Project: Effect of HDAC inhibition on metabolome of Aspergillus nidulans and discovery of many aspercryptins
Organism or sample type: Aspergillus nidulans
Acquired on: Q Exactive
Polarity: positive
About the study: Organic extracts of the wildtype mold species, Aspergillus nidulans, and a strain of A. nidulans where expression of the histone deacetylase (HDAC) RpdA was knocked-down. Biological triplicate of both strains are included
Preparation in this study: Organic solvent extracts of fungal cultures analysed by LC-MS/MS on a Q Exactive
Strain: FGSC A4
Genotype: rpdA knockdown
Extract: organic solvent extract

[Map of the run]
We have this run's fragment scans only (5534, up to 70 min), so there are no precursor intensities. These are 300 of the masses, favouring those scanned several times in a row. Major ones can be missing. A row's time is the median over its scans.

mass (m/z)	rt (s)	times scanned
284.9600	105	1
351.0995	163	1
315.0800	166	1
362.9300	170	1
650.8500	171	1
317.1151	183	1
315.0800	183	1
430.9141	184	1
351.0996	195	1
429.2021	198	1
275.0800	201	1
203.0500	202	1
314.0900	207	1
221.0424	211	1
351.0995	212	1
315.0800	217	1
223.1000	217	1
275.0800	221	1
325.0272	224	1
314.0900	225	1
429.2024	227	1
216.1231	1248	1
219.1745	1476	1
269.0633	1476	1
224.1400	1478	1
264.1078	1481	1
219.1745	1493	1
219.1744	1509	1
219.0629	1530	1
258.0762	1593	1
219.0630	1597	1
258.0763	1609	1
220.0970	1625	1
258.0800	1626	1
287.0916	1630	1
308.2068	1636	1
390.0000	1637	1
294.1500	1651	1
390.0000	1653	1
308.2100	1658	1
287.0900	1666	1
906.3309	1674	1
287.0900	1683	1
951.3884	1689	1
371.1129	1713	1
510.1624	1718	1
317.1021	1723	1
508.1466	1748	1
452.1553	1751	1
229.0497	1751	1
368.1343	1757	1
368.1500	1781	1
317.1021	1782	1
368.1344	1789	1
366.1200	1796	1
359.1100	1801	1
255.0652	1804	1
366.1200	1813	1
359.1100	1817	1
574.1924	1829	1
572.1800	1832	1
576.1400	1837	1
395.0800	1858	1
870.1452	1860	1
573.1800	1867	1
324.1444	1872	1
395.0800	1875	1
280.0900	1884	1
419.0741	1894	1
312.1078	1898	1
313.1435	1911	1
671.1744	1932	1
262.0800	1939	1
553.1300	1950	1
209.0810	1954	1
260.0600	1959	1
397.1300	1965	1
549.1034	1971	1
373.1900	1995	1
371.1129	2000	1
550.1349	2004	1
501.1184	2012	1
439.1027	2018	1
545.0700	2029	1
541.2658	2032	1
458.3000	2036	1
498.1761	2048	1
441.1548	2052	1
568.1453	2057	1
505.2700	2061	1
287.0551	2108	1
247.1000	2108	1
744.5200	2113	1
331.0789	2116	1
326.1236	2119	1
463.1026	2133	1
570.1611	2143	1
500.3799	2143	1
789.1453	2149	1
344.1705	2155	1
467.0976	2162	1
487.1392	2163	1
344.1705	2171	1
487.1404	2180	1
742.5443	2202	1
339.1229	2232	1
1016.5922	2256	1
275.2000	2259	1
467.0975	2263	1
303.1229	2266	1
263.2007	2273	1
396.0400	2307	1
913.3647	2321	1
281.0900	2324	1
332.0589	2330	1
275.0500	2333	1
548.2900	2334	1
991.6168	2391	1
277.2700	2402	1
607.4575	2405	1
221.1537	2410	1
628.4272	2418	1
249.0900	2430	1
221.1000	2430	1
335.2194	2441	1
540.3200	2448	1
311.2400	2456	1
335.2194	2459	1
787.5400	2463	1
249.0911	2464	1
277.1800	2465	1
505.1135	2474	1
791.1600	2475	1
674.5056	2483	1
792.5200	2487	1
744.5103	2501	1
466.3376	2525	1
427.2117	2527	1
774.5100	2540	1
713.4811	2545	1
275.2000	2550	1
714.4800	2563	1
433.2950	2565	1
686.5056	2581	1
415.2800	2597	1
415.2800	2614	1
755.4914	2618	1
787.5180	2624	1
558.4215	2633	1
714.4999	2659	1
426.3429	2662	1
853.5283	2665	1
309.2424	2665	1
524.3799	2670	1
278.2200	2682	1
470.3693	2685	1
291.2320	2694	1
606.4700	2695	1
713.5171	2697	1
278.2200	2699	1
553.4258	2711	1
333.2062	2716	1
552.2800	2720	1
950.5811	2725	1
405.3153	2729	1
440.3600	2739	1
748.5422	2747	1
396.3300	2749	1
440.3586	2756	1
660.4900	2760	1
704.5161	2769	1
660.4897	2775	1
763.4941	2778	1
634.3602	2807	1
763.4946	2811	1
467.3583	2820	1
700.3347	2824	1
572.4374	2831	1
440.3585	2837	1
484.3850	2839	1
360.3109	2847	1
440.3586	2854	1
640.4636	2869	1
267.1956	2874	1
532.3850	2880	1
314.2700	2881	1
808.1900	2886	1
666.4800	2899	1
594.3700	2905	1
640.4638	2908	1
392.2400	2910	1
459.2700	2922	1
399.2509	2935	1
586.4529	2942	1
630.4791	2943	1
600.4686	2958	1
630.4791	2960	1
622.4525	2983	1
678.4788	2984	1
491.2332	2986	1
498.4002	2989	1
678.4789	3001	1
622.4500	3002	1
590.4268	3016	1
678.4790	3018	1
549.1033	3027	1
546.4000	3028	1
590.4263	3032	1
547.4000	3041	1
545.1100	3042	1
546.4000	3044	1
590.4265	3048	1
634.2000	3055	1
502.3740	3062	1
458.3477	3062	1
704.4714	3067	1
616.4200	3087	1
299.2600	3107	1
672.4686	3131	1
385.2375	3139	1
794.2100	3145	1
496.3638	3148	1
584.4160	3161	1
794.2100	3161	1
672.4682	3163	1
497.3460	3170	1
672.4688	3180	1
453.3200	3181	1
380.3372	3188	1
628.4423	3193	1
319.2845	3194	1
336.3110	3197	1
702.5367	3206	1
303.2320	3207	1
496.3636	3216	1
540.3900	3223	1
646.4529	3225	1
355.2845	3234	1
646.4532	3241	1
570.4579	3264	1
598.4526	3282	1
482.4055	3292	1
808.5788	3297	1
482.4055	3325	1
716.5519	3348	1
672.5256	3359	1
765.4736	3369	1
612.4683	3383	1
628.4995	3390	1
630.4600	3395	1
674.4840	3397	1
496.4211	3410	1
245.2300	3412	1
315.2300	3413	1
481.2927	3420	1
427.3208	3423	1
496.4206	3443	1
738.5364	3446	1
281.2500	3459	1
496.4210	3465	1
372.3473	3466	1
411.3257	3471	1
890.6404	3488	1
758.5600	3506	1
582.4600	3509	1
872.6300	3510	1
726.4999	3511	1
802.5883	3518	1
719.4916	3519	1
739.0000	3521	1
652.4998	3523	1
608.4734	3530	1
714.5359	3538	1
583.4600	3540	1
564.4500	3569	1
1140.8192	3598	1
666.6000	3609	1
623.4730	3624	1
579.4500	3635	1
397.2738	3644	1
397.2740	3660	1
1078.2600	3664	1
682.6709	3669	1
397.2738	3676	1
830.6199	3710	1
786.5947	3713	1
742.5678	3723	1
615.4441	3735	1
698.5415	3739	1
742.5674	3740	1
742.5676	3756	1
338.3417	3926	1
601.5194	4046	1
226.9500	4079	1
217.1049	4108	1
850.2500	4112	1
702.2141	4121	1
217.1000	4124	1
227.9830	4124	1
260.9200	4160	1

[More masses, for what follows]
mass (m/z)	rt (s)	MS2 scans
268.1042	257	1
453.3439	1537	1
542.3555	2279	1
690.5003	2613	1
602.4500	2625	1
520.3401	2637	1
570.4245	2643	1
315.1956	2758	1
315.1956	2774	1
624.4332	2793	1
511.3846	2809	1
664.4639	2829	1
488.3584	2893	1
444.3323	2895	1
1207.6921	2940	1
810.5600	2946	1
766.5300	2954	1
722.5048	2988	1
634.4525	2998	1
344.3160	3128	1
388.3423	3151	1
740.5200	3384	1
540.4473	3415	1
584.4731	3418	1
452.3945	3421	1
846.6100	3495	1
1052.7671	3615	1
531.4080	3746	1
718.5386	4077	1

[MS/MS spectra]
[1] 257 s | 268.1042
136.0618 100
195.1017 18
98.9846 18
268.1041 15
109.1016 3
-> Tentatively Adenosine, Nc1ncnc2c1ncn2C1OC(CO)C(O)C1O or a related isomer (C10H13N5O4, [M+H]+). Confidence 0.69.
Peak assignments:
  136.0618 C5H6N5+ (C5H8O4 lost)
  195.1017 C9H13N3O2+•
  268.1041 C10H14N5O4+ (precursor)
Chance of each structure for C10H13N5O4 [M+H]+:
  Adenosine, Nc1ncnc2c1ncn2C1OC(CO)C(O)C1O, p=0.30
  not listed, p=0.70

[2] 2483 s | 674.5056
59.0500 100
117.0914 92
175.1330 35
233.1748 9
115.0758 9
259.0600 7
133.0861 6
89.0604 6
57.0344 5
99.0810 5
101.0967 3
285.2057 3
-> PPG (11), CC(O)COC(C)COC(C)COC(C)COC(C)COC(C)COC(C)COC(C)COC(C)COC(C)COC(C)CO; C33H68O12, [M+NH4]+. No standard was run. Confidence 0.93. Class: Organooxygen compounds.
Peak assignments:
  57.0344 C3H5O+
  59.0500 C3H7O+
  89.0604 C4H9O2+ (*COC(C)CO)
  99.0810 C6H11O+
  115.0758 C6H11O2+
  117.0914 C6H13O2+
  133.0861 C6H13O3+
  175.1330 C9H19O3+
  233.1748 C12H25O4+
Chance of each structure for C33H68O12 [M+NH4]+:
  PPG (11), CC(O)COC(C)COC(C)COC(C)COC(C)COC(C)COC(C)COC(C)COC(C)COC(C)COC(C)CO, p=0.93
  not listed, p=0.07

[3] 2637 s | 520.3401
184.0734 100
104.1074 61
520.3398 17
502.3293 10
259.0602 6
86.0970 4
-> LPC 18:2, C26H50NO7P, [M+H]+; lysophosphatidylcholine by its class-specific fragments. The chain is known only by its carbons and double bonds.
Peak assignments:
  104.1074 C5H14NO+
  184.0734 C5H15NO4P+
  502.3293 C26H49NO6P+ (H2O lost)
  520.3398 C26H51NO7P+ (precursor)

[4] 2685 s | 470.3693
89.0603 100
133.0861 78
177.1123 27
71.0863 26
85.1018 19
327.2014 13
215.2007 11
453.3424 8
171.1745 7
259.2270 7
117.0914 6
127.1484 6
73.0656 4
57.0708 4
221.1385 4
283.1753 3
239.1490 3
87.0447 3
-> [M+NH4]+ of C23H48O8; best candidate, uncertain: CCCCCCCCCOCCOCCOCCOCCOCCOCCOCCO. Confidence 0.62. Class: Organooxygen compounds.
Peak assignments:
  71.0863 C5H11+
  73.0656 C4H9O+
  85.1018 C6H13+
  89.0603 C4H9O2+
  117.0914 C6H13O2+
  127.1484 C9H19+
  133.0861 C6H13O3+
  171.1745 C11H23O+
  177.1123 C8H17O4+
  215.2007 C13H27O2+
  327.2014 C14H31O8+ (C9H21N lost)
  453.3424 C23H49O8+ (NH3 lost)
Chance of each structure for C23H48O8 [M+NH4]+:
  CCCCCCCCCOCCOCCOCCOCCOCCOCCOCCO, p=0.62
  not listed, p=0.38

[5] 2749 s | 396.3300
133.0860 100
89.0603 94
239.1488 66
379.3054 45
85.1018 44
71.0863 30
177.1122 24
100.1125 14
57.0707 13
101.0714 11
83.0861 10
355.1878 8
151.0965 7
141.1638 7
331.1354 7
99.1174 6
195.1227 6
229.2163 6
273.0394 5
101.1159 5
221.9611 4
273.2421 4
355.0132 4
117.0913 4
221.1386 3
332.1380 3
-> Tentatively 2-[2-[2-[2-(2-decoxyethoxy)ethoxy]ethoxy]ethoxy]ethanol, CCCCCCCCCCOCCOCCOCCOCCOCCO or a related isomer (C20H42O6, [M+NH4]+). Confidence 0.52. Class: Organooxygen compounds.
Peak assignments:
  57.0707 C4H9+
  71.0863 C5H11+
  83.0861 C6H11+
  85.1018 C6H13+
  89.0603 C4H9O2+
  99.1174 C7H15+
  133.0860 C6H13O3+
  141.1638 C10H21+
  151.0965 C6H15O4+
  177.1122 C8H17O4+
  195.1227 C8H19O5+
  239.1488 C10H23O6+ (C10H23N lost)
  379.3054 C20H43O6+ (NH3 lost)
Chance of each structure for C20H42O6 [M+NH4]+:
  2-[2-[2-[2-(2-decoxyethoxy)ethoxy]ethoxy]ethoxy]ethanol, CCCCCCCCCCOCCOCCOCCOCCOCCO, p=0.32
  CCCCC(C)CCCCOCCOCCOCCOCCOCCO, p=0.06
  CCCCCCC(C)CCOCCOCCOCCOCCOCCO, p=0.05
  CC(C)CCCCCCCOCCOCCOCCOCCOCCO, p=0.04
  CCCCCC(C)CCCOCCOCCOCCOCCOCCO, p=0.04
  not listed, p=0.49

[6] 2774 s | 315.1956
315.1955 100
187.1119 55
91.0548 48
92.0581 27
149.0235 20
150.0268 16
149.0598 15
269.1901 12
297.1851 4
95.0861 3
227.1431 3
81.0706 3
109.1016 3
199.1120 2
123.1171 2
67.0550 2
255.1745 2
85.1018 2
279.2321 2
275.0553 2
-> [M+H]+ of C20H26O3; best candidate, uncertain: CC(C)c1ccc2c(c1)C(=O)CC1C(C)(C(=O)O)CCCC21C. Confidence 0.66. Class: Prenol lipids.
Peak assignments:
  81.0706 C6H9+
  91.0548 C7H7+
  95.0861 C7H11+
  109.1016 C8H13+
  149.0235 C8H5O3+ (C12H22 lost)
  149.0598 C9H9O2+ (C11H18O lost)
  187.1119 C13H15O+ (C7H12O2 lost)
  199.1120 C14H15O+ (C6H12O2 lost)
  227.1431 C16H19O+ (C4H8O2 lost)
  269.1901 C19H25O+ (CH2O2 lost)
  297.1851 C20H25O2+ (H2O lost)
  315.1955 C20H27O3+ (precursor)
Chance of each structure for C20H26O3 [M+H]+:
  CC(C)c1ccc2c(c1)C(=O)CC1C(C)(C(=O)O)CCCC21C, p=0.66
  CC(C)c1ccc2c(c1)CC(=O)C1C(C)(C(=O)O)CCCC21C, p=0.06
  CC(C)c1ccc2c(c1)C(=O)CC1C(C)(OC=O)CCCC21C, p=0.05
  not listed, p=0.23

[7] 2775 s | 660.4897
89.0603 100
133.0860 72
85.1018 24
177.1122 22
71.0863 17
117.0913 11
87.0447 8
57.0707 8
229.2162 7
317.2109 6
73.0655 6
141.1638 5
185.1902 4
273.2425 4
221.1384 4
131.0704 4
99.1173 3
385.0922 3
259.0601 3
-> Tentatively CCCCCCCCCCOCCOCCOCCOCCOCCOCCOCCOCCOCCOCCOCCO or a related isomer (C32H66O12, [M+NH4]+). Confidence 0.61. Class: Organooxygen compounds.
Peak assignments:
  57.0707 C4H9+
  71.0863 C5H11+
  73.0655 C4H9O+
  85.1018 C6H13+
  87.0447 C4H7O2+
  89.0603 C4H9O2+
  117.0913 C6H13O2+
  133.0860 C6H13O3+
  141.1638 C10H21+
  177.1122 C8H17O4+
  185.1902 C12H25O+
  229.2162 C14H29O2+
  273.2425 C16H33O3+
  317.2109 C20H29O3+

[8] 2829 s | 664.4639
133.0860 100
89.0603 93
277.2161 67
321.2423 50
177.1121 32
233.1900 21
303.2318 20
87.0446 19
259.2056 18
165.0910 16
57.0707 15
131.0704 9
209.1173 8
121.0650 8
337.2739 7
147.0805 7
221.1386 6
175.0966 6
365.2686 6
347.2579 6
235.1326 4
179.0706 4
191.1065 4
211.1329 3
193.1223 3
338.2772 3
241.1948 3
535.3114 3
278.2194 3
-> Tentatively CCCCCCCCc1ccc(OCCOCCOCCOCCOCCOCCOCCOCCOCCOCCO)cc1 or a related isomer (C34H62O11, [M+NH4]+). Confidence 0.52.
Peak assignments:
  57.0707 C4H9+
  87.0446 C4H7O2+
  89.0603 C4H9O2+
  121.0650 C8H9O+
  131.0704 C6H11O3+
  133.0860 C6H13O3+
  147.0805 C10H11O+
  165.0910 C10H13O2+
  175.0966 C8H15O4+
  177.1121 C8H17O4+
  179.0706 C10H11O3+
  191.1065 C12H15O2+
  209.1173 C12H17O3+
  221.1386 C10H21O5+
  233.1900 C16H25O+
  235.1326 C14H19O3+
  259.2056 C18H27O+
  277.2161 C18H29O2+
  303.2318 C20H31O2+
  321.2423 C20H33O3+
  337.2739 C21H37O3+
  347.2579 C22H35O3+
  365.2686 C22H37O4+
Chance of each structure for C34H62O11 [M+NH4]+:
  CCCCCCCCc1ccc(OCCOCCOCCOCCOCCOCCOCCOCCOCCOCCO)cc1, p=0.08
  Oxtoxynol-10, CC(C)(C)CC(C)(C)c1ccc(OCCOCCOCCOCCOCCOCCOCCOCCOCCOCCO)cc1, p=0.07
  not listed, p=0.85

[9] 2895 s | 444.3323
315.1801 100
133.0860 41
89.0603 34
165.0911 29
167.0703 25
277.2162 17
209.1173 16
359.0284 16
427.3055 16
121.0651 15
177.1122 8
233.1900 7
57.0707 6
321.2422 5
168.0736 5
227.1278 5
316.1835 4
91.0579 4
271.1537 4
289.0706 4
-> [M+NH4]+ of C24H42O6, probably CC(C)(C)CC(C)(C)c1ccc(OCCOCCOCCOCCOCCO)cc1. Confidence 0.75. Class: Benzene and substituted derivatives.
Peak assignments:
  57.0707 C4H9+ (*C(C)(C)C)
  121.0651 C8H9O+
  165.0911 C10H13O2+
  167.0703 C9H11O3+
  209.1173 C12H17O3+
  227.1278 C12H19O4+
  233.1900 C16H25O+ (*CCOc1ccc(C(C)(C)CC(C)(C)C)cc1)
  315.1801 C16H27O6+ (*c1ccc(OCCOCCOCCOCCOCCO)cc1)
  427.3055 C24H43O6+ (NH3 lost)
Chance of each structure for C24H42O6 [M+NH4]+:
  CC(C)(C)CC(C)(C)c1ccc(OCCOCCOCCOCCOCCO)cc1, p=0.75
  not listed, p=0.25

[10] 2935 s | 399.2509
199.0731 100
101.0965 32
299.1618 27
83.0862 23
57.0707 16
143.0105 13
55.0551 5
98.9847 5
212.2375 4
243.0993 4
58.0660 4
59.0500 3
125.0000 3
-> Neutral formula C18H39O7P ([M+H]+); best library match Tri(butoxyethyl)phosphate, SMILES CCCCOCCOP(=O)(OCCOCCCC)OCCOCCCC. Compound class: Organic acids and derivatives / Organic phosphoric acids and derivatives.
Peak assignments:
  57.0707 C4H9+
  59.0500 C3H7O+
  83.0862 C6H11+
  98.9847 H4O4P+
  101.0965 C6H13O+
  125.0000 C2H6O4P+
  143.0105 C2H8O5P+
  199.0731 C6H16O5P+
  243.0993 C8H20O6P+ (C10H20O lost)
  299.1618 C12H28O6P+ (C6H12O lost)

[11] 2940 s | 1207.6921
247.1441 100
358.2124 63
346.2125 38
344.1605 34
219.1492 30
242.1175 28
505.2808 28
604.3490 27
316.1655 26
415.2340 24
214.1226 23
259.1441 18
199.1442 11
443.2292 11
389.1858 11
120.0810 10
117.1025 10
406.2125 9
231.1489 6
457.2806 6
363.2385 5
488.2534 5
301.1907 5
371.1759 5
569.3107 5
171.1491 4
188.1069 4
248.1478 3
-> Tentatively Nidulanin A, C=CC(C)(C)Nc1ccccc1C(=O)CC1NC(=O)C(C(C)C)NC(=O)C(C(C)C)NC(=O)C(Cc2ccccc2)NC1=O or a related isomer (C34H45N5O5, [2M+H]+). Another ion of the same compound would help confirm this. Confidence 0.52.
Peak assignments:
  117.1025 C5H13N2O+
  120.0810 C8H10N+
  171.1491 C9H19N2O+
  199.1442 C10H19N2O2+
  214.1226 C14H16NO+
  219.1492 C13H19N2O+
  242.1175 C15H16NO2+
  247.1441 C14H19N2O2+
  259.1441 C15H19N2O2+
  316.1655 C17H22N3O3+
  344.1605 C18H22N3O4+

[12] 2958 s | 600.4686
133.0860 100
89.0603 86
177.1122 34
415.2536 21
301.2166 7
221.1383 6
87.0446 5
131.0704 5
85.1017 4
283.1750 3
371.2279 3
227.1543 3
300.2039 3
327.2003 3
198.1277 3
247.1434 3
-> Likely Polidocanol, CCCCCCCCCCCCOCCOCCOCCOCCOCCOCCOCCOCCOCCO or a close isomer (C30H62O10, [M+NH4]+). Confidence 0.71. Class: Organooxygen compounds.
Peak assignments:
  87.0446 C4H7O2+
  89.0603 C4H9O2+
  131.0704 C6H11O3+
  133.0860 C6H13O3+
  177.1122 C8H17O4+
  221.1383 C10H21O5+
  301.2166 C20H29O2+
  415.2536 C18H39O10+ (C12H27N lost)

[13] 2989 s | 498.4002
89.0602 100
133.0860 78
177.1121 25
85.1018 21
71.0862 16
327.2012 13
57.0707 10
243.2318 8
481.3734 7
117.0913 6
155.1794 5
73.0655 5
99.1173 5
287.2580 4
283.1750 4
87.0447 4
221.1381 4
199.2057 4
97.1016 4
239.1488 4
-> Tentatively CCCCCCCCCCCOCCOCCOCCOCCOCCOCCOCCO or a related isomer (C25H52O8, [M+NH4]+). Confidence 0.54. Class: Organooxygen compounds.
Peak assignments:
  57.0707 C4H9+
  71.0862 C5H11+
  73.0655 C4H9O+
  85.1018 C6H13+
  87.0447 C4H7O2+
  89.0602 C4H9O2+
  99.1173 C7H15+
  117.0913 C6H13O2+
  133.0860 C6H13O3+
  155.1794 C11H23+
  177.1121 C8H17O4+
  243.2318 C15H31O2+
  283.1750 C12H27O7+
  327.2012 C14H31O8+ (C11H25N lost)
  481.3734 C25H53O8+ (NH3 lost)

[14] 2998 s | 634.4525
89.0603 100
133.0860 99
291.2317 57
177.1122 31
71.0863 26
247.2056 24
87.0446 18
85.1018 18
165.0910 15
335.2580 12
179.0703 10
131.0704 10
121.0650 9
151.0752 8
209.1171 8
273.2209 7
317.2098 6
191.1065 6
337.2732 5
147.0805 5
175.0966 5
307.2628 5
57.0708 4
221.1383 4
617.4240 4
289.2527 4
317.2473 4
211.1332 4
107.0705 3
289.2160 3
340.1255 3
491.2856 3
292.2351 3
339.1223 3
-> [M+NH4]+, C33H60O10, CCCCCCCCCc1ccc(OCCOCCOCCOCCOCCOCCOCCOCCOCCO)cc1, Nonoxynol-9 [level 2]. Belongs to Benzenoids > Phenol ethers.
Peak assignments:
  57.0708 C4H9+ (*CCCC)
  71.0863 C5H11+ (*CCCCC)
  85.1018 C6H13+ (*CCCCCC)
  87.0446 C4H7O2+
  89.0603 C4H9O2+ (*CCOCCO)
  107.0705 C4H11O3+ (*OCCOCCO)
  121.0650 C8H9O+
  131.0704 C6H11O3+
  133.0860 C6H13O3+ (*CCOCCOCCO)
  147.0805 C10H11O+
  165.0910 C10H13O2+
  175.0966 C8H15O4+
  177.1122 C8H17O4+ (*CCOCCOCCOCCO)
  191.1065 C12H15O2+
  209.1171 C12H17O3+
  211.1332 C12H19O3+
  221.1383 C10H21O5+ (*CCOCCOCCOCCOCCO)
  247.2056 C17H27O+ (*CCOc1ccc(CCCCCCCCC)cc1)
  291.2317 C19H31O2+ (*CCOCCOc1ccc(CCCCCCCCC)cc1)
  335.2580 C21H35O3+ (*CCOCCOCCOc1ccc(CCCCCCCCC)cc1)
  491.2856 C24H43O10+ (*c1ccc(OCCOCCOCCOCCOCCOCCOCCOCCOCCO)cc1)

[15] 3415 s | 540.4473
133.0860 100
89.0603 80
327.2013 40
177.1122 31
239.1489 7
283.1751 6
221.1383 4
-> Tentatively CCCCCCCCCCCCCCOCCOCCOCCOCCOCCOCCOCCO or a related isomer (C28H58O8, [M+NH4]+). Confidence 0.60. Class: Organooxygen compounds.
Peak assignments:
  239.1489 C10H23O6+
  283.1751 C12H27O7+
  327.2013 C14H31O8+

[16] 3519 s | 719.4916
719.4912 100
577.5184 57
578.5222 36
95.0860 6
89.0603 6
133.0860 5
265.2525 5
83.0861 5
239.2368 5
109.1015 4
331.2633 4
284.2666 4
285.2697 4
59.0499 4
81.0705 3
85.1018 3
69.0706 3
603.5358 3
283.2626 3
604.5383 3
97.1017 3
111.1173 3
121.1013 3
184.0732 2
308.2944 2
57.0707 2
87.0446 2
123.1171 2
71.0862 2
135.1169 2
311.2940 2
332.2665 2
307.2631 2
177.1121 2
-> Tentatively CCCCCCCCCCCCCCCC(=O)OCCOCCOCCOCCOCCOCCOCCOCCOCCOCCO or a related isomer (C36H72O12, [M+Na]+). Confidence 0.66. Class: Fatty Acyls. Another ion of the same compound would help confirm this.
Peak assignments:
  57.0707 C4H9+
  59.0499 C3H7O+
  69.0706 C5H9+
  81.0705 C6H9+
  83.0861 C6H11+
  85.1018 C6H13+
  87.0446 C4H7O2+
  89.0603 C4H9O2+
  95.0860 C7H11+
  97.1017 C7H13+
  109.1015 C8H13+
  111.1173 C8H15+
  121.1013 C9H13+
  133.0860 C6H13O3+
  239.2368 C16H31O+
  265.2525 C18H33O+
  719.4912 C36H72NaO12+ (precursor)

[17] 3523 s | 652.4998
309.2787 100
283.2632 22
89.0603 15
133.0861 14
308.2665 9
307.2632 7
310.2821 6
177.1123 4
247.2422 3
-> Tentatively CCCCCCCCC=CCCCCCCCC(=O)OCCOCCOCCOCCOCCOCCOCCOCCO or a related isomer (C34H66O10, [M+NH4]+). Confidence 0.57. Class: Fatty Acyls.
Peak assignments:
  283.2632 C18H35O2+
  307.2632 C20H35O2+
  309.2787 C20H37O2+

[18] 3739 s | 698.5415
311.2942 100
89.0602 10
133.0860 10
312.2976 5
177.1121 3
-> Tentatively CCCCCCCCCCCCCCCCCC(=O)OCCOCCOCCOCCOCCOCCOCCOCCOCCO or a related isomer (C36H72O11, [M+NH4]+). Confidence 0.60. Class: Fatty Acyls.
Peak assignments:
  89.0602 C4H9O2+
  133.0860 C6H13O3+
  311.2942 C20H39O2+

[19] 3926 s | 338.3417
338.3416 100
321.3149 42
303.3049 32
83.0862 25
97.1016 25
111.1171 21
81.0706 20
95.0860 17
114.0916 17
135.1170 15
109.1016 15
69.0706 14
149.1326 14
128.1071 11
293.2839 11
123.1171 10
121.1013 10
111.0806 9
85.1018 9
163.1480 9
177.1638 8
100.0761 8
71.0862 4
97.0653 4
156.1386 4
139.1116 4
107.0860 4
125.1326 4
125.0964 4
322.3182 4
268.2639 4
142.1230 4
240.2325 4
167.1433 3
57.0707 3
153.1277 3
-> [M+H]+ of FA 22:1 amide, C22H43NO; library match, given at the level the spectrum supports. Class: fatty acid amide.
Peak assignments:
  57.0707 C4H9+
  69.0706 C5H9+
  71.0862 C5H11+
  81.0706 C6H9+
  83.0862 C6H11+
  85.1018 C6H13+
  95.0860 C7H11+
  97.0653 C6H9O+
  97.1016 C7H13+
  100.0761 C5H10NO+
  107.0860 C8H11+
  109.1016 C8H13+
  111.0806 C7H11O+
  111.1171 C8H15+
  114.0916 C6H12NO+
  121.1013 C9H13+
  123.1171 C9H15+
  125.0964 C8H13O+
  125.1326 C9H17+
  128.1071 C7H14NO+
  135.1170 C10H15+
  139.1116 C9H15O+ (C13H29N lost)
  142.1230 C8H16NO+ (C14H28 lost)
  149.1326 C11H17+
  156.1386 C9H18NO+ (C13H26 lost)
  163.1480 C12H19+
  167.1433 C11H19O+ (C11H25N lost)
  177.1638 C13H21+
  240.2325 C15H30NO+ (C7H14 lost)
  303.3049 C22H39+ (H2O + NH3 lost)
  321.3149 C22H41O+ (NH3 lost)
  338.3416 C22H44NO+ (precursor)

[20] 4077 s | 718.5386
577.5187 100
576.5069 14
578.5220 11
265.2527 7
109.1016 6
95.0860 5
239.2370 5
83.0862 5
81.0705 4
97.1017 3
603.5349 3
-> Lipid: PE 34:1 (C39H76NO8P, [M+H]+). Only the total of carbons and double bonds is known.
Peak assignments:
  81.0705 C6H9+
  83.0862 C6H11+
  95.0860 C7H11+
  109.1016 C8H13+
  239.2370 C16H31O+
  265.2527 C18H33O+
  577.5187 C37H69O4+ (C2H8NO4P lost)

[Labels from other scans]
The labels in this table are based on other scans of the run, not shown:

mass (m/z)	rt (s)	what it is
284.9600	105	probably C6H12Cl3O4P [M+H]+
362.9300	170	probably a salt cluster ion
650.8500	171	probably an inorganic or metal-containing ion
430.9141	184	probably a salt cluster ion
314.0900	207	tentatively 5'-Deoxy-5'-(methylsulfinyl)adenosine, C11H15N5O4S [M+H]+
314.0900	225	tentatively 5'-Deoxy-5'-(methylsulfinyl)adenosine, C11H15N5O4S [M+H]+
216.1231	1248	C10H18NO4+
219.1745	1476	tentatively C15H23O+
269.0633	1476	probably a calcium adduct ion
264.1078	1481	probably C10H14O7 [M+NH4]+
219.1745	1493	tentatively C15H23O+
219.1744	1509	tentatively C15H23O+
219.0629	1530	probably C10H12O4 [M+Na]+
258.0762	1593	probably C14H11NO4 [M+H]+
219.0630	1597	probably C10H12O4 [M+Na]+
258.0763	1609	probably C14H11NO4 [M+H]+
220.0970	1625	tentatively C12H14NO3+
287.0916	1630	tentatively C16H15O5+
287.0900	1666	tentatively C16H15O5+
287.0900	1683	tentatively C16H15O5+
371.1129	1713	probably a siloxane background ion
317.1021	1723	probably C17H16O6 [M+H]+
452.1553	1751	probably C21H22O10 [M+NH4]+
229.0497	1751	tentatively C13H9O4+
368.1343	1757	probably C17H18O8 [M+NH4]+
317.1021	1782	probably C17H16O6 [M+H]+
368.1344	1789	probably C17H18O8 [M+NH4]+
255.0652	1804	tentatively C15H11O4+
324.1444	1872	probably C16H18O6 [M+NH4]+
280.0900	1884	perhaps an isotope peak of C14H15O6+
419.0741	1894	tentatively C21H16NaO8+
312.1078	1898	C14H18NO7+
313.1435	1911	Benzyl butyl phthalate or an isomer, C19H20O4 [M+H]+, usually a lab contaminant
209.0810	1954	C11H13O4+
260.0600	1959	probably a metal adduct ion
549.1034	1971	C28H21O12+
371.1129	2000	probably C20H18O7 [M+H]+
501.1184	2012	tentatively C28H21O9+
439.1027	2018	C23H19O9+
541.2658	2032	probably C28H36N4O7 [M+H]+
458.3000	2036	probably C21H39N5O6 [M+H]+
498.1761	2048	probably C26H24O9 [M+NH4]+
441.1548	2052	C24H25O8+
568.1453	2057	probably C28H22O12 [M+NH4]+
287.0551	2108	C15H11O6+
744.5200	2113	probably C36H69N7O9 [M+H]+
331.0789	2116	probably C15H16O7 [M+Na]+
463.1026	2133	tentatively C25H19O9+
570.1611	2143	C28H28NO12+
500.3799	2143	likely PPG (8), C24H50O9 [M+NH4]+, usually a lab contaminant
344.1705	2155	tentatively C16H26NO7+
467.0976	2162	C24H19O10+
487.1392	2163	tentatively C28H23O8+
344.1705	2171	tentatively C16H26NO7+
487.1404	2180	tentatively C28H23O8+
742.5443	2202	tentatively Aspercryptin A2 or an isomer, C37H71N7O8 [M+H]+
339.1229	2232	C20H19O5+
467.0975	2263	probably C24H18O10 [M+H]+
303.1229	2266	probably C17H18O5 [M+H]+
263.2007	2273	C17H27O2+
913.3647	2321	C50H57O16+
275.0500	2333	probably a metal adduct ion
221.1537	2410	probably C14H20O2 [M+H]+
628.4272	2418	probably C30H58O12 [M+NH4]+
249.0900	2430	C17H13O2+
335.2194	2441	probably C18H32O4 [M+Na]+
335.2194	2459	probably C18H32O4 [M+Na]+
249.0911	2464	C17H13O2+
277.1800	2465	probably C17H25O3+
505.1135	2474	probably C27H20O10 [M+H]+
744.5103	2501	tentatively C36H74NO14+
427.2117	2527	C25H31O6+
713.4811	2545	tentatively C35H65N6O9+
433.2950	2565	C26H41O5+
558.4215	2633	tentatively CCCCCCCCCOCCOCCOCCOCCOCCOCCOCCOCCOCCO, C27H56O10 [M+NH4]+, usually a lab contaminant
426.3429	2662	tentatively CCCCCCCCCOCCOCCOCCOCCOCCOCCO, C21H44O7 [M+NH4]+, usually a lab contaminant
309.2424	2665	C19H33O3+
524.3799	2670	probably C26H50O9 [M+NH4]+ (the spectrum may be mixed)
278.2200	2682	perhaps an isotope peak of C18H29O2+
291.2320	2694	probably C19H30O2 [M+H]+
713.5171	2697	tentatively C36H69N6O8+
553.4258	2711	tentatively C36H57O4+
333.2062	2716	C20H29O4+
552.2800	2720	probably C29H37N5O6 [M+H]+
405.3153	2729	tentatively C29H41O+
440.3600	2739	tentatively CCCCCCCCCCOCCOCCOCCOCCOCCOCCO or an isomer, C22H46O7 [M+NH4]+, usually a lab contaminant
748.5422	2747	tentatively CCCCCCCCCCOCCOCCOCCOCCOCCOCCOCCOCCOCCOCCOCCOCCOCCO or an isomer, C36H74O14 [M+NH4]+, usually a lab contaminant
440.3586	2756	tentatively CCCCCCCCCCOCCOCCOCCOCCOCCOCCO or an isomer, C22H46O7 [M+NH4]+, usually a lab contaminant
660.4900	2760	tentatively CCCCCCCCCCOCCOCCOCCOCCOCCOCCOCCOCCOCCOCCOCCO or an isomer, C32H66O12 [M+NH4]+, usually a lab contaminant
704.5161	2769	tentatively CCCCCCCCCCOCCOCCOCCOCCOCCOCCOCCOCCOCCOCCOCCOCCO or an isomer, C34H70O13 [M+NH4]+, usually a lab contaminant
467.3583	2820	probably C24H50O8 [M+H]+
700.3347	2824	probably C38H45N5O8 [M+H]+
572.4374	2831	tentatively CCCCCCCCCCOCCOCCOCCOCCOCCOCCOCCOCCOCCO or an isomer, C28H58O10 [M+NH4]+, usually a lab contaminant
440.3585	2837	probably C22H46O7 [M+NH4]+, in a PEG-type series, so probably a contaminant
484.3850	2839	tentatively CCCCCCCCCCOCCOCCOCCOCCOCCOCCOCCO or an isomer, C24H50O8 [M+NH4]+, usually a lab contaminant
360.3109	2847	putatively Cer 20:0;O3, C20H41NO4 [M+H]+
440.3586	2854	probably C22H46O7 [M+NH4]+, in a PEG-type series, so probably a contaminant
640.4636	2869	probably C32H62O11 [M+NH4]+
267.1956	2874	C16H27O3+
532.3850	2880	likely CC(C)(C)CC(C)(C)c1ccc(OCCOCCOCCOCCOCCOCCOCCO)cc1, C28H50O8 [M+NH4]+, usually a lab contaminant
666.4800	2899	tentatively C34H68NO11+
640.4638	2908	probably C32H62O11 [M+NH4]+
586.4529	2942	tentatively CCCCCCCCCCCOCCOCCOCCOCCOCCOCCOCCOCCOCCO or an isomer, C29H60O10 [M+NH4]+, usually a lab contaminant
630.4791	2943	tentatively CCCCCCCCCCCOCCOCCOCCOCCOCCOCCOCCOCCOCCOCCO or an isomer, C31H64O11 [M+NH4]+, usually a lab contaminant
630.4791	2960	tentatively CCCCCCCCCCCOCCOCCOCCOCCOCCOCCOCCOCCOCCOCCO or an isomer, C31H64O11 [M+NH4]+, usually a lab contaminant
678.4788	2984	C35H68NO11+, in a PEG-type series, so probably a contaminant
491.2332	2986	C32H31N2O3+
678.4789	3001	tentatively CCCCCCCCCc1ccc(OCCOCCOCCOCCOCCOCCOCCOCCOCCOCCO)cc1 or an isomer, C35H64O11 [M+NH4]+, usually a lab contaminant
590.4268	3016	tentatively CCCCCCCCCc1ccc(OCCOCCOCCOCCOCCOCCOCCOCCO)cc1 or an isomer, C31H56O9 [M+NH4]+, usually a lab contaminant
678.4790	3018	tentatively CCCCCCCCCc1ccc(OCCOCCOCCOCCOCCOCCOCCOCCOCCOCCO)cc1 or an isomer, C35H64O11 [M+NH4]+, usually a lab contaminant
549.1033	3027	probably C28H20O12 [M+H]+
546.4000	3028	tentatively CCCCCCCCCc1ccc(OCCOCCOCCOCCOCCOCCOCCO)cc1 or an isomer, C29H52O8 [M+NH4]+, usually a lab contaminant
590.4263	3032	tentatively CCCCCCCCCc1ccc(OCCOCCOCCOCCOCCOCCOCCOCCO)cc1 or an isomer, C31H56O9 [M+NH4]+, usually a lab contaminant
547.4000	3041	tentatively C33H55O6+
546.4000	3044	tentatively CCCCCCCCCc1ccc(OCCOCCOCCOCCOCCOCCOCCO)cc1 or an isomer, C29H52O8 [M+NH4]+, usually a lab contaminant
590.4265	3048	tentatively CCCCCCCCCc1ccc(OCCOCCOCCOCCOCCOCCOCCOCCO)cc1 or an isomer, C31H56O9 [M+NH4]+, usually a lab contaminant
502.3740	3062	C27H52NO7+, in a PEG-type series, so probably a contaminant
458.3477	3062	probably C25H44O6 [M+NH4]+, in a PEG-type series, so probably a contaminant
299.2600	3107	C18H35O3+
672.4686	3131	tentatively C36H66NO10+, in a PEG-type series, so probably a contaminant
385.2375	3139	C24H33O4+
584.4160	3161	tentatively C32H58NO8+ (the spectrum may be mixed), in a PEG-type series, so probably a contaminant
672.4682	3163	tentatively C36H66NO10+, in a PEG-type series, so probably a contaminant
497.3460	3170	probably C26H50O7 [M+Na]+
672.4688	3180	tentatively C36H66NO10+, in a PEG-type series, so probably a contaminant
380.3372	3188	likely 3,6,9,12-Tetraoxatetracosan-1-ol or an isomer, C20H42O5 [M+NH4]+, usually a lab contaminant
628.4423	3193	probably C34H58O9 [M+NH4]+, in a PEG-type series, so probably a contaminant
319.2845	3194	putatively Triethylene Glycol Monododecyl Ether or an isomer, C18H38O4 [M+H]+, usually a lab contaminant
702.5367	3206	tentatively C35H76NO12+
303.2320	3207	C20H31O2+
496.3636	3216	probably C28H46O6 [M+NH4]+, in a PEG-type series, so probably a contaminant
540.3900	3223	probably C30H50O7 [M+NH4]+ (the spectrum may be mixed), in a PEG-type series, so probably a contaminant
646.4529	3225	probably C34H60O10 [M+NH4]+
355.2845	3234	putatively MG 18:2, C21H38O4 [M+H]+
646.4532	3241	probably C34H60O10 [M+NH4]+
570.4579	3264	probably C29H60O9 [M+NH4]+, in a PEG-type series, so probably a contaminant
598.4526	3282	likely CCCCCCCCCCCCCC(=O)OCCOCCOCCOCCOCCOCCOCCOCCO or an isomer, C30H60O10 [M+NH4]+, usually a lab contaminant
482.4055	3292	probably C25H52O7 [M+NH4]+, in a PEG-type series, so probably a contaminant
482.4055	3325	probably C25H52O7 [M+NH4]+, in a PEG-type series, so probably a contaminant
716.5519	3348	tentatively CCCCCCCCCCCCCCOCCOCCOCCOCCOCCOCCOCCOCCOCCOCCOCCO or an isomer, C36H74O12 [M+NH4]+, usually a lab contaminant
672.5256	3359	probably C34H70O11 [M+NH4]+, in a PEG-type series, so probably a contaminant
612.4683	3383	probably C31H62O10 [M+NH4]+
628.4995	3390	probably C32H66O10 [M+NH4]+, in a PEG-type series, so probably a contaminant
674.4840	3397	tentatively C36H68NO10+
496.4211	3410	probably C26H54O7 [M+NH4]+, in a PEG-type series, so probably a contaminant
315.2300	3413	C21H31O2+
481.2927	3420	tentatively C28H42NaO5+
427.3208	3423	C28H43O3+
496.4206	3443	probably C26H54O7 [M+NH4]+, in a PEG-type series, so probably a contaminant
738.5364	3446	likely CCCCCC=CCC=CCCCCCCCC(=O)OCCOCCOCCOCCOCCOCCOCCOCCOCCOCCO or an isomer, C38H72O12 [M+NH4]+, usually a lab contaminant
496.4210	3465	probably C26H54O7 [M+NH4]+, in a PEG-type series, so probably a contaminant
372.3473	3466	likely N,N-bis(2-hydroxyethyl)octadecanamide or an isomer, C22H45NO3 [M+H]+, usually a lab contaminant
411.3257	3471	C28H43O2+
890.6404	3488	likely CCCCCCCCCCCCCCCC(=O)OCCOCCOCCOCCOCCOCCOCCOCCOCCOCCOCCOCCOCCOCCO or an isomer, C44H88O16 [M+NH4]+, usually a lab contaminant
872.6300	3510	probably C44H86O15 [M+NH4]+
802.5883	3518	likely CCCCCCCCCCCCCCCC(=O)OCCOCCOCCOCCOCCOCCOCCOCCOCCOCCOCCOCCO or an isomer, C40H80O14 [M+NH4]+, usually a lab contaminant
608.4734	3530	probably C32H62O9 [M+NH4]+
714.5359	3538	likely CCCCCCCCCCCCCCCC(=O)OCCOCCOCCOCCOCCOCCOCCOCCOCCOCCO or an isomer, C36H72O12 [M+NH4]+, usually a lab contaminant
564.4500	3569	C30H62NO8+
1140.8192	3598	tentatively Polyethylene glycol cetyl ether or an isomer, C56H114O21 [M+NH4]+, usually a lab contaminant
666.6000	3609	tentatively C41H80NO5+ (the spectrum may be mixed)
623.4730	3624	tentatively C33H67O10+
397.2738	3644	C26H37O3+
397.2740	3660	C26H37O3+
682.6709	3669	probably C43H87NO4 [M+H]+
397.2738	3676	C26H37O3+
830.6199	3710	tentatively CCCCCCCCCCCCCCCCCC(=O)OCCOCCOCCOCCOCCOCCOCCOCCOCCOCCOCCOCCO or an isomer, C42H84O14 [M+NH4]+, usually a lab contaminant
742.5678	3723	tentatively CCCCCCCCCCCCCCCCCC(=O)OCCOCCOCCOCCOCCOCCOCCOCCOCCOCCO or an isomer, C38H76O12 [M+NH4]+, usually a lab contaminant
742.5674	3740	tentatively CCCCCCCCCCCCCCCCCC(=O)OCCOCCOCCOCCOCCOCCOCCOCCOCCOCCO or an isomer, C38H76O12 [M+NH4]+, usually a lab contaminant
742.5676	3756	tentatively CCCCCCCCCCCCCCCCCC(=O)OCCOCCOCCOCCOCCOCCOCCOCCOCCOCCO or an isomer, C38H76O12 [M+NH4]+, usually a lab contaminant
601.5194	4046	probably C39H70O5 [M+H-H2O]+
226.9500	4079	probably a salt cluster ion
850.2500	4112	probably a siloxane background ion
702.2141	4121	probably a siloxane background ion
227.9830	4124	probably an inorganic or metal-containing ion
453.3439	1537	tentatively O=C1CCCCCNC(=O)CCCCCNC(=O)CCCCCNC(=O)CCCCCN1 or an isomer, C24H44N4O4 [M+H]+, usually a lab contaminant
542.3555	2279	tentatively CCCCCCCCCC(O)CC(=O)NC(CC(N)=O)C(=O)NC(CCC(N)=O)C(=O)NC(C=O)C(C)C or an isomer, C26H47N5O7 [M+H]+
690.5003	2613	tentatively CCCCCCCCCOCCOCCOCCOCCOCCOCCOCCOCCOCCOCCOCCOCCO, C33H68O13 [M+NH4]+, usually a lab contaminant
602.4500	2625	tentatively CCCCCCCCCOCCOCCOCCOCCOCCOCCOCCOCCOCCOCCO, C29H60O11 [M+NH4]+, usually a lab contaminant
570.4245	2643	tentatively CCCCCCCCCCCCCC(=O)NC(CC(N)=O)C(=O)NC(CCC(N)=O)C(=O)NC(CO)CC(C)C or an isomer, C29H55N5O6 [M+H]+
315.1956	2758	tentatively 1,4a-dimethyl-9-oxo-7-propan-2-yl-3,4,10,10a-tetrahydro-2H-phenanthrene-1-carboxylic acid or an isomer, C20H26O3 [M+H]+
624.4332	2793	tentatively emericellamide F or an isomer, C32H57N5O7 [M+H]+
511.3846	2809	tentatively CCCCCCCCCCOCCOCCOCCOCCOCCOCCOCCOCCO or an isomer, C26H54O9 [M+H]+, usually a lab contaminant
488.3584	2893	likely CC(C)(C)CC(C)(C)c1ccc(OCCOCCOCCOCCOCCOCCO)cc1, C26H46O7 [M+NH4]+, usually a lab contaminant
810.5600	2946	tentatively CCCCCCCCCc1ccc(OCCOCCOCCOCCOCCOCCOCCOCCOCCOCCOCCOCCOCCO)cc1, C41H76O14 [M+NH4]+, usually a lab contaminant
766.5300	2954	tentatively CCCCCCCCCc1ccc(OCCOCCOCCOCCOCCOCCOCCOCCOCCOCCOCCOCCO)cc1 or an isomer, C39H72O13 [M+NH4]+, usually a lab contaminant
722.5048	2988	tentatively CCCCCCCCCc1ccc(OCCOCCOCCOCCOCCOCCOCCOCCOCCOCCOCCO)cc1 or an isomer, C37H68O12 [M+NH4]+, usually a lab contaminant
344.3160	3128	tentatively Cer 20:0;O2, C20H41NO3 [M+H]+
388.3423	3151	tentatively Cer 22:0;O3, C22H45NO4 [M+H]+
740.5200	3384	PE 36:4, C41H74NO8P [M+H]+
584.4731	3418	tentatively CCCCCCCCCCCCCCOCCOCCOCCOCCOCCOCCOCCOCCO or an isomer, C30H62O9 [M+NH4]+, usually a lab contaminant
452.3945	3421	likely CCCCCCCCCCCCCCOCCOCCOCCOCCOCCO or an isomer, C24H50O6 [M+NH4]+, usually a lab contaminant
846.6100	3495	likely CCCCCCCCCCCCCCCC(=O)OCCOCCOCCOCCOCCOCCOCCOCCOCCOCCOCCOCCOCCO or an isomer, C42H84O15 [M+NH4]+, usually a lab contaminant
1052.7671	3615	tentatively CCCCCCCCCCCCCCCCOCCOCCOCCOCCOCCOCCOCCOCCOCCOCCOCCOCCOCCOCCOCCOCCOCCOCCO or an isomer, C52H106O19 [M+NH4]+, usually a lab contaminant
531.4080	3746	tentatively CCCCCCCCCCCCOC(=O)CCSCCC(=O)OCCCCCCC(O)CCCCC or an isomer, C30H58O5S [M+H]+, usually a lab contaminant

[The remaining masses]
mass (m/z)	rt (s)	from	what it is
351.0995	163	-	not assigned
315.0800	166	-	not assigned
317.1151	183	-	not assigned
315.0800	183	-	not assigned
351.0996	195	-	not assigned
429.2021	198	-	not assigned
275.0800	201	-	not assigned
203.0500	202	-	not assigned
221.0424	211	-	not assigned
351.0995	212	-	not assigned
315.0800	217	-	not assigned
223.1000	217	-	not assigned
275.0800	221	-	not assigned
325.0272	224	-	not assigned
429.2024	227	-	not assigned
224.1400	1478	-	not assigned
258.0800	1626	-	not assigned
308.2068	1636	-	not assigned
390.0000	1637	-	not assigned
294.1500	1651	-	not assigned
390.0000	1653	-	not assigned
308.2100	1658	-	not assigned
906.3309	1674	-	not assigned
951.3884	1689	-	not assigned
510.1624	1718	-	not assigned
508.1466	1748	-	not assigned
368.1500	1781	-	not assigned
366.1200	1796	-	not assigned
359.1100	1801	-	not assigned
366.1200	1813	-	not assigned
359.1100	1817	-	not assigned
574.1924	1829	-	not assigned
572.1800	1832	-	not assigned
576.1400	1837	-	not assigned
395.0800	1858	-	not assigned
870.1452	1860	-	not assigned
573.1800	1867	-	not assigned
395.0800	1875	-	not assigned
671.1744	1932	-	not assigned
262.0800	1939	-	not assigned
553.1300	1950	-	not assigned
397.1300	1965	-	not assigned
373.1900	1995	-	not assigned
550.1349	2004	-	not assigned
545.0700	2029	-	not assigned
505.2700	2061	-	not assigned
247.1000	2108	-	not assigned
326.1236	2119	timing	probably [M+NH4]+ of the molecule that gives 331.0789 (C15H16O7)
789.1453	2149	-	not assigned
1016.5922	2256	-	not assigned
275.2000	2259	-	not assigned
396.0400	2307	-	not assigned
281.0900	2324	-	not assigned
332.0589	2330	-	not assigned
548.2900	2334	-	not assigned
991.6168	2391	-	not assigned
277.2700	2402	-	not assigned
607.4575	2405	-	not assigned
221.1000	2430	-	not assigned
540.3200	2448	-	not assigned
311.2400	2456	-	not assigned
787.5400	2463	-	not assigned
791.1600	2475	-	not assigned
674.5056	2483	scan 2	PPG (11), C33H68O12 [M+NH4]+, usually a lab contaminant
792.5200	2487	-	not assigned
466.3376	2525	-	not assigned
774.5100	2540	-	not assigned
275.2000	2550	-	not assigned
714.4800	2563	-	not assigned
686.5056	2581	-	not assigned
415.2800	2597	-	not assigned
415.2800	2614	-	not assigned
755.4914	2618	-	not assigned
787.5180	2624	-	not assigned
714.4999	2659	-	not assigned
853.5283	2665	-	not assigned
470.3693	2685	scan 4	tentatively CCCCCCCCCOCCOCCOCCOCCOCCOCCOCCO, C23H48O8 [M+NH4]+, usually a lab contaminant
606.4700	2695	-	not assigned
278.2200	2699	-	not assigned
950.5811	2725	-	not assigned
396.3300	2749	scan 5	tentatively 2-[2-[2-[2-(2-decoxyethoxy)ethoxy]ethoxy]ethoxy]ethanol or an isomer, C20H42O6 [M+NH4]+, usually a lab contaminant
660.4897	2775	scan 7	tentatively CCCCCCCCCCOCCOCCOCCOCCOCCOCCOCCOCCOCCOCCOCCO or an isomer, C32H66O12 [M+NH4]+, usually a lab contaminant
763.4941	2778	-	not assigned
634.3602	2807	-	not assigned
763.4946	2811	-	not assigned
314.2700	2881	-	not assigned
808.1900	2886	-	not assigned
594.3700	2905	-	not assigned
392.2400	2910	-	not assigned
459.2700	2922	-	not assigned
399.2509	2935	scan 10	putatively Tri(butoxyethyl)phosphate, C18H39O7P [M+H]+, usually a lab contaminant
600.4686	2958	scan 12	likely Polidocanol or an isomer, C30H62O10 [M+NH4]+, usually a lab contaminant
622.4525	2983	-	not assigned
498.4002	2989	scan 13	tentatively CCCCCCCCCCCOCCOCCOCCOCCOCCOCCOCCO or an isomer, C25H52O8 [M+NH4]+, usually a lab contaminant
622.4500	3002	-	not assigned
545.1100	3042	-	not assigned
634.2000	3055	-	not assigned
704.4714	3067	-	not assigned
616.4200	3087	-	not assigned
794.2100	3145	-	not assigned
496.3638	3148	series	probably a PEG-type polymer or detergent, in a series with steps of C2H4O
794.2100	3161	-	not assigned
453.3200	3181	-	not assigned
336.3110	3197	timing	probably [M+NH4]+ of the molecule that gives 319.2845 (putatively Triethylene Glycol Monododecyl Ether or an isomer), usually a lab contaminant
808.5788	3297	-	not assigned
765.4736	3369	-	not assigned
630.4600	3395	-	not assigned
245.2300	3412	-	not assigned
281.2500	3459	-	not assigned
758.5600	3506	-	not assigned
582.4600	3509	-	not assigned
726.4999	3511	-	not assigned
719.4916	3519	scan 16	tentatively CCCCCCCCCCCCCCCC(=O)OCCOCCOCCOCCOCCOCCOCCOCCOCCOCCO or an isomer, C36H72O12 [M+Na]+, usually a lab contaminant
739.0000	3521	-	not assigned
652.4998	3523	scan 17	tentatively CCCCCCCCC=CCCCCCCCC(=O)OCCOCCOCCOCCOCCOCCOCCOCCO or an isomer, C34H66O10 [M+NH4]+, usually a lab contaminant
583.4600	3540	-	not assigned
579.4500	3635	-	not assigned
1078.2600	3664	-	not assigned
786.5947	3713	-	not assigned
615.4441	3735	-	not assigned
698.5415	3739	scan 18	tentatively CCCCCCCCCCCCCCCCCC(=O)OCCOCCOCCOCCOCCOCCOCCOCCOCCO or an isomer, C36H72O11 [M+NH4]+, usually a lab contaminant
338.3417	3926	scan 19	putatively FA 22:1 amide, C22H43NO [M+H]+, usually a lab contaminant
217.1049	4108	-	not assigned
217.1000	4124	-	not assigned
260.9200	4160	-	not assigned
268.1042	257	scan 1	tentatively Adenosine or an isomer, C10H13N5O4 [M+H]+
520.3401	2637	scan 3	LPC 18:2, C26H50NO7P [M+H]+
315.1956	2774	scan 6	tentatively CC(C)c1ccc2c(c1)C(=O)CC1C(C)(C(=O)O)CCCC21C, C20H26O3 [M+H]+
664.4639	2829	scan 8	tentatively CCCCCCCCc1ccc(OCCOCCOCCOCCOCCOCCOCCOCCOCCOCCO)cc1 or an isomer, C34H62O11 [M+NH4]+, usually a lab contaminant
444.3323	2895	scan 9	likely CC(C)(C)CC(C)(C)c1ccc(OCCOCCOCCOCCOCCO)cc1, C24H42O6 [M+NH4]+, usually a lab contaminant
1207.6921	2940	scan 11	tentatively Nidulanin A or an isomer, C34H45N5O5 [2M+H]+
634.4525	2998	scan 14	putatively Nonoxynol-9, C33H60O10 [M+NH4]+, usually a lab contaminant
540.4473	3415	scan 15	tentatively CCCCCCCCCCCCCCOCCOCCOCCOCCOCCOCCOCCO or an isomer, C28H58O8 [M+NH4]+, usually a lab contaminant
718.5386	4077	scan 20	PE 34:1, C39H76NO8P [M+H]+

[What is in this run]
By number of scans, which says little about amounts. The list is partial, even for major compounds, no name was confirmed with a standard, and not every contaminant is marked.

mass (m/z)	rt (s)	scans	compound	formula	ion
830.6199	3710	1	tentatively CCCCCCCCCCCCCCCCCC(=O)OCCOCCOCCOCCOCCOCCOCCOCCOCCOCCOCCOCCO or an isomer, usually a lab contaminant	C42H84O14	[M+NH4]+
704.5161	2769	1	tentatively CCCCCCCCCCOCCOCCOCCOCCOCCOCCOCCOCCOCCOCCOCCOCCO or an isomer, usually a lab contaminant	C34H70O13	[M+NH4]+
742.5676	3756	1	tentatively CCCCCCCCCCCCCCCCCC(=O)OCCOCCOCCOCCOCCOCCOCCOCCOCCOCCO or an isomer, usually a lab contaminant	C38H76O12	[M+NH4]+
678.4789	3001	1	tentatively CCCCCCCCCc1ccc(OCCOCCOCCOCCOCCOCCOCCOCCOCCOCCO)cc1 or an isomer, usually a lab contaminant	C35H64O11	[M+NH4]+
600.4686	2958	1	likely Polidocanol or an isomer, usually a lab contaminant	C30H62O10	[M+NH4]+
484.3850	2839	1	tentatively CCCCCCCCCCOCCOCCOCCOCCOCCOCCOCCO or an isomer, usually a lab contaminant	C24H50O8	[M+NH4]+
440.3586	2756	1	tentatively CCCCCCCCCCOCCOCCOCCOCCOCCOCCO or an isomer, usually a lab contaminant	C22H46O7	[M+NH4]+
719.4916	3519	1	tentatively CCCCCCCCCCCCCCCC(=O)OCCOCCOCCOCCOCCOCCOCCOCCOCCOCCO or an isomer, usually a lab contaminant	C36H72O12	[M+Na]+
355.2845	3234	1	putatively MG 18:2	C21H38O4	[M+H]+
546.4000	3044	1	tentatively CCCCCCCCCc1ccc(OCCOCCOCCOCCOCCOCCOCCO)cc1 or an isomer, usually a lab contaminant	C29H52O8	[M+NH4]+
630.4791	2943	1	tentatively CCCCCCCCCCCOCCOCCOCCOCCOCCOCCOCCOCCOCCOCCO or an isomer, usually a lab contaminant	C31H64O11	[M+NH4]+
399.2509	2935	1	putatively Tri(butoxyethyl)phosphate, usually a lab contaminant	C18H39O7P	[M+H]+
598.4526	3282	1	likely CCCCCCCCCCCCCC(=O)OCCOCCOCCOCCOCCOCCOCCOCCO or an isomer, usually a lab contaminant	C30H60O10	[M+NH4]+
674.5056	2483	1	PPG (11), usually a lab contaminant	C33H68O12	[M+NH4]+
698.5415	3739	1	tentatively CCCCCCCCCCCCCCCCCC(=O)OCCOCCOCCOCCOCCOCCOCCOCCOCCO or an isomer, usually a lab contaminant	C36H72O11	[M+NH4]+
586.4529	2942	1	tentatively CCCCCCCCCCCOCCOCCOCCOCCOCCOCCOCCOCCOCCO or an isomer, usually a lab contaminant	C29H60O10	[M+NH4]+
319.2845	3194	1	putatively Triethylene Glycol Monododecyl Ether or an isomer, usually a lab contaminant	C18H38O4	[M+H]+
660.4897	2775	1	tentatively CCCCCCCCCCOCCOCCOCCOCCOCCOCCOCCOCCOCCOCCOCCO or an isomer, usually a lab contaminant	C32H66O12	[M+NH4]+
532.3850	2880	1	likely CC(C)(C)CC(C)(C)c1ccc(OCCOCCOCCOCCOCCOCCOCCO)cc1, usually a lab contaminant	C28H50O8	[M+NH4]+
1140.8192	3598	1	tentatively Polyethylene glycol cetyl ether or an isomer, usually a lab contaminant	C56H114O21	[M+NH4]+
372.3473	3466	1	likely N,N-bis(2-hydroxyethyl)octadecanamide or an isomer, usually a lab contaminant	C22H45NO3	[M+H]+
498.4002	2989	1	tentatively CCCCCCCCCCCOCCOCCOCCOCCOCCOCCOCCO or an isomer, usually a lab contaminant	C25H52O8	[M+NH4]+
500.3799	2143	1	likely PPG (8), usually a lab contaminant	C24H50O9	[M+NH4]+
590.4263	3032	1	tentatively CCCCCCCCCc1ccc(OCCOCCOCCOCCOCCOCCOCCOCCO)cc1 or an isomer, usually a lab contaminant	C31H56O9	[M+NH4]+
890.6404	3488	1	likely CCCCCCCCCCCCCCCC(=O)OCCOCCOCCOCCOCCOCCOCCOCCOCCOCCOCCOCCOCCOCCO or an isomer, usually a lab contaminant	C44H88O16	[M+NH4]+
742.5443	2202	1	tentatively Aspercryptin A2 or an isomer	C37H71N7O8	[M+H]+
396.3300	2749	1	tentatively 2-[2-[2-[2-(2-decoxyethoxy)ethoxy]ethoxy]ethoxy]ethanol or an isomer, usually a lab contaminant	C20H42O6	[M+NH4]+
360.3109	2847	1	putatively Cer 20:0;O3	C20H41NO4	[M+H]+
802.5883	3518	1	likely CCCCCCCCCCCCCCCC(=O)OCCOCCOCCOCCOCCOCCOCCOCCOCCOCCOCCOCCO or an isomer, usually a lab contaminant	C40H80O14	[M+NH4]+
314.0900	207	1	tentatively 5'-Deoxy-5'-(methylsulfinyl)adenosine	C11H15N5O4S	[M+H]+
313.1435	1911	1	Benzyl butyl phthalate or an isomer, usually a lab contaminant	C19H20O4	[M+H]+
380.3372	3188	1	likely 3,6,9,12-Tetraoxatetracosan-1-ol or an isomer, usually a lab contaminant	C20H42O5	[M+NH4]+
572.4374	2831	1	tentatively CCCCCCCCCCOCCOCCOCCOCCOCCOCCOCCOCCOCCO or an isomer, usually a lab contaminant	C28H58O10	[M+NH4]+
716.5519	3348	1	tentatively CCCCCCCCCCCCCCOCCOCCOCCOCCOCCOCCOCCOCCOCCOCCOCCO or an isomer, usually a lab contaminant	C36H74O12	[M+NH4]+
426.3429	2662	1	tentatively CCCCCCCCCOCCOCCOCCOCCOCCOCCO, usually a lab contaminant	C21H44O7	[M+NH4]+
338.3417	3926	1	putatively FA 22:1 amide, usually a lab contaminant	C22H43NO	[M+H]+
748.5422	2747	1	tentatively CCCCCCCCCCOCCOCCOCCOCCOCCOCCOCCOCCOCCOCCOCCOCCOCCO or an isomer, usually a lab contaminant	C36H74O14	[M+NH4]+
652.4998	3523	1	tentatively CCCCCCCCC=CCCCCCCCC(=O)OCCOCCOCCOCCOCCOCCOCCOCCO or an isomer, usually a lab contaminant	C34H66O10	[M+NH4]+
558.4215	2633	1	tentatively CCCCCCCCCOCCOCCOCCOCCOCCOCCOCCOCCOCCO, usually a lab contaminant	C27H56O10	[M+NH4]+
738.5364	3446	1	likely CCCCCC=CCC=CCCCCCCCC(=O)OCCOCCOCCOCCOCCOCCOCCOCCOCCOCCO or an isomer, usually a lab contaminant	C38H72O12	[M+NH4]+
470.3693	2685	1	tentatively CCCCCCCCCOCCOCCOCCOCCOCCOCCOCCO, usually a lab contaminant	C23H48O8	[M+NH4]+
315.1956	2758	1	tentatively 1,4a-dimethyl-9-oxo-7-propan-2-yl-3,4,10,10a-tetrahydro-2H-phenanthrene-1-carboxylic acid or an isomer	C20H26O3	[M+H]+
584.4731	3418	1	tentatively CCCCCCCCCCCCCCOCCOCCOCCOCCOCCOCCOCCOCCO or an isomer, usually a lab contaminant	C30H62O9	[M+NH4]+
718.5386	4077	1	PE 34:1	C39H76NO8P	[M+H]+
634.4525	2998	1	putatively Nonoxynol-9, usually a lab contaminant	C33H60O10	[M+NH4]+
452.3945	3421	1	likely CCCCCCCCCCCCCCOCCOCCOCCOCCOCCO or an isomer, usually a lab contaminant	C24H50O6	[M+NH4]+
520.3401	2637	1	LPC 18:2	C26H50NO7P	[M+H]+
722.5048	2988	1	tentatively CCCCCCCCCc1ccc(OCCOCCOCCOCCOCCOCCOCCOCCOCCOCCOCCO)cc1 or an isomer, usually a lab contaminant	C37H68O12	[M+NH4]+
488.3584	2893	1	likely CC(C)(C)CC(C)(C)c1ccc(OCCOCCOCCOCCOCCOCCO)cc1, usually a lab contaminant	C26H46O7	[M+NH4]+
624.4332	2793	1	tentatively emericellamide F or an isomer	C32H57N5O7	[M+H]+
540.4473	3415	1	tentatively CCCCCCCCCCCCCCOCCOCCOCCOCCOCCOCCOCCO or an isomer, usually a lab contaminant	C28H58O8	[M+NH4]+
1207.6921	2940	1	tentatively Nidulanin A or an isomer	C34H45N5O5	[2M+H]+
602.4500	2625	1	tentatively CCCCCCCCCOCCOCCOCCOCCOCCOCCOCCOCCOCCOCCO, usually a lab contaminant	C29H60O11	[M+NH4]+
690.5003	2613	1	tentatively CCCCCCCCCOCCOCCOCCOCCOCCOCCOCCOCCOCCOCCOCCOCCO, usually a lab contaminant	C33H68O13	[M+NH4]+
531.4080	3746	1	tentatively CCCCCCCCCCCCOC(=O)CCSCCC(=O)OCCCCCCC(O)CCCCC or an isomer, usually a lab contaminant	C30H58O5S	[M+H]+
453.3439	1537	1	tentatively O=C1CCCCCNC(=O)CCCCCNC(=O)CCCCCNC(=O)CCCCCN1 or an isomer, usually a lab contaminant	C24H44N4O4	[M+H]+
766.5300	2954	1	tentatively CCCCCCCCCc1ccc(OCCOCCOCCOCCOCCOCCOCCOCCOCCOCCOCCOCCO)cc1 or an isomer, usually a lab contaminant	C39H72O13	[M+NH4]+
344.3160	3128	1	tentatively Cer 20:0;O2	C20H41NO3	[M+H]+
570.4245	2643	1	tentatively CCCCCCCCCCCCCC(=O)NC(CC(N)=O)C(=O)NC(CCC(N)=O)C(=O)NC(CO)CC(C)C or an isomer	C29H55N5O6	[M+H]+
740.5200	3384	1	PE 36:4	C41H74NO8P	[M+H]+
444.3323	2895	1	likely CC(C)(C)CC(C)(C)c1ccc(OCCOCCOCCOCCOCCO)cc1, usually a lab contaminant	C24H42O6	[M+NH4]+
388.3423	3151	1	tentatively Cer 22:0;O3	C22H45NO4	[M+H]+
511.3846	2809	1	tentatively CCCCCCCCCCOCCOCCOCCOCCOCCOCCOCCOCCO or an isomer, usually a lab contaminant	C26H54O9	[M+H]+
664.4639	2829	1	tentatively CCCCCCCCc1ccc(OCCOCCOCCOCCOCCOCCOCCOCCOCCOCCO)cc1 or an isomer, usually a lab contaminant	C34H62O11	[M+NH4]+
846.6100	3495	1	likely CCCCCCCCCCCCCCCC(=O)OCCOCCOCCOCCOCCOCCOCCOCCOCCOCCOCCOCCOCCO or an isomer, usually a lab contaminant	C42H84O15	[M+NH4]+
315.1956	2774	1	tentatively CC(C)c1ccc2c(c1)C(=O)CC1C(C)(C(=O)O)CCCC21C	C20H26O3	[M+H]+
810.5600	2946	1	tentatively CCCCCCCCCc1ccc(OCCOCCOCCOCCOCCOCCOCCOCCOCCOCCOCCOCCOCCO)cc1, usually a lab contaminant	C41H76O14	[M+NH4]+
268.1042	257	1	tentatively Adenosine or an isomer	C10H13N5O4	[M+H]+
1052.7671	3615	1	tentatively CCCCCCCCCCCCCCCCOCCOCCOCCOCCOCCOCCOCCOCCOCCOCCOCCOCCOCCOCCOCCOCCOCCOCCO or an isomer, usually a lab contaminant	C52H106O19	[M+NH4]+
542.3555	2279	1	tentatively CCCCCCCCCC(O)CC(=O)NC(CC(N)=O)C(=O)NC(CCC(N)=O)C(=O)NC(C=O)C(C)C or an isomer	C26H47N5O7	[M+H]+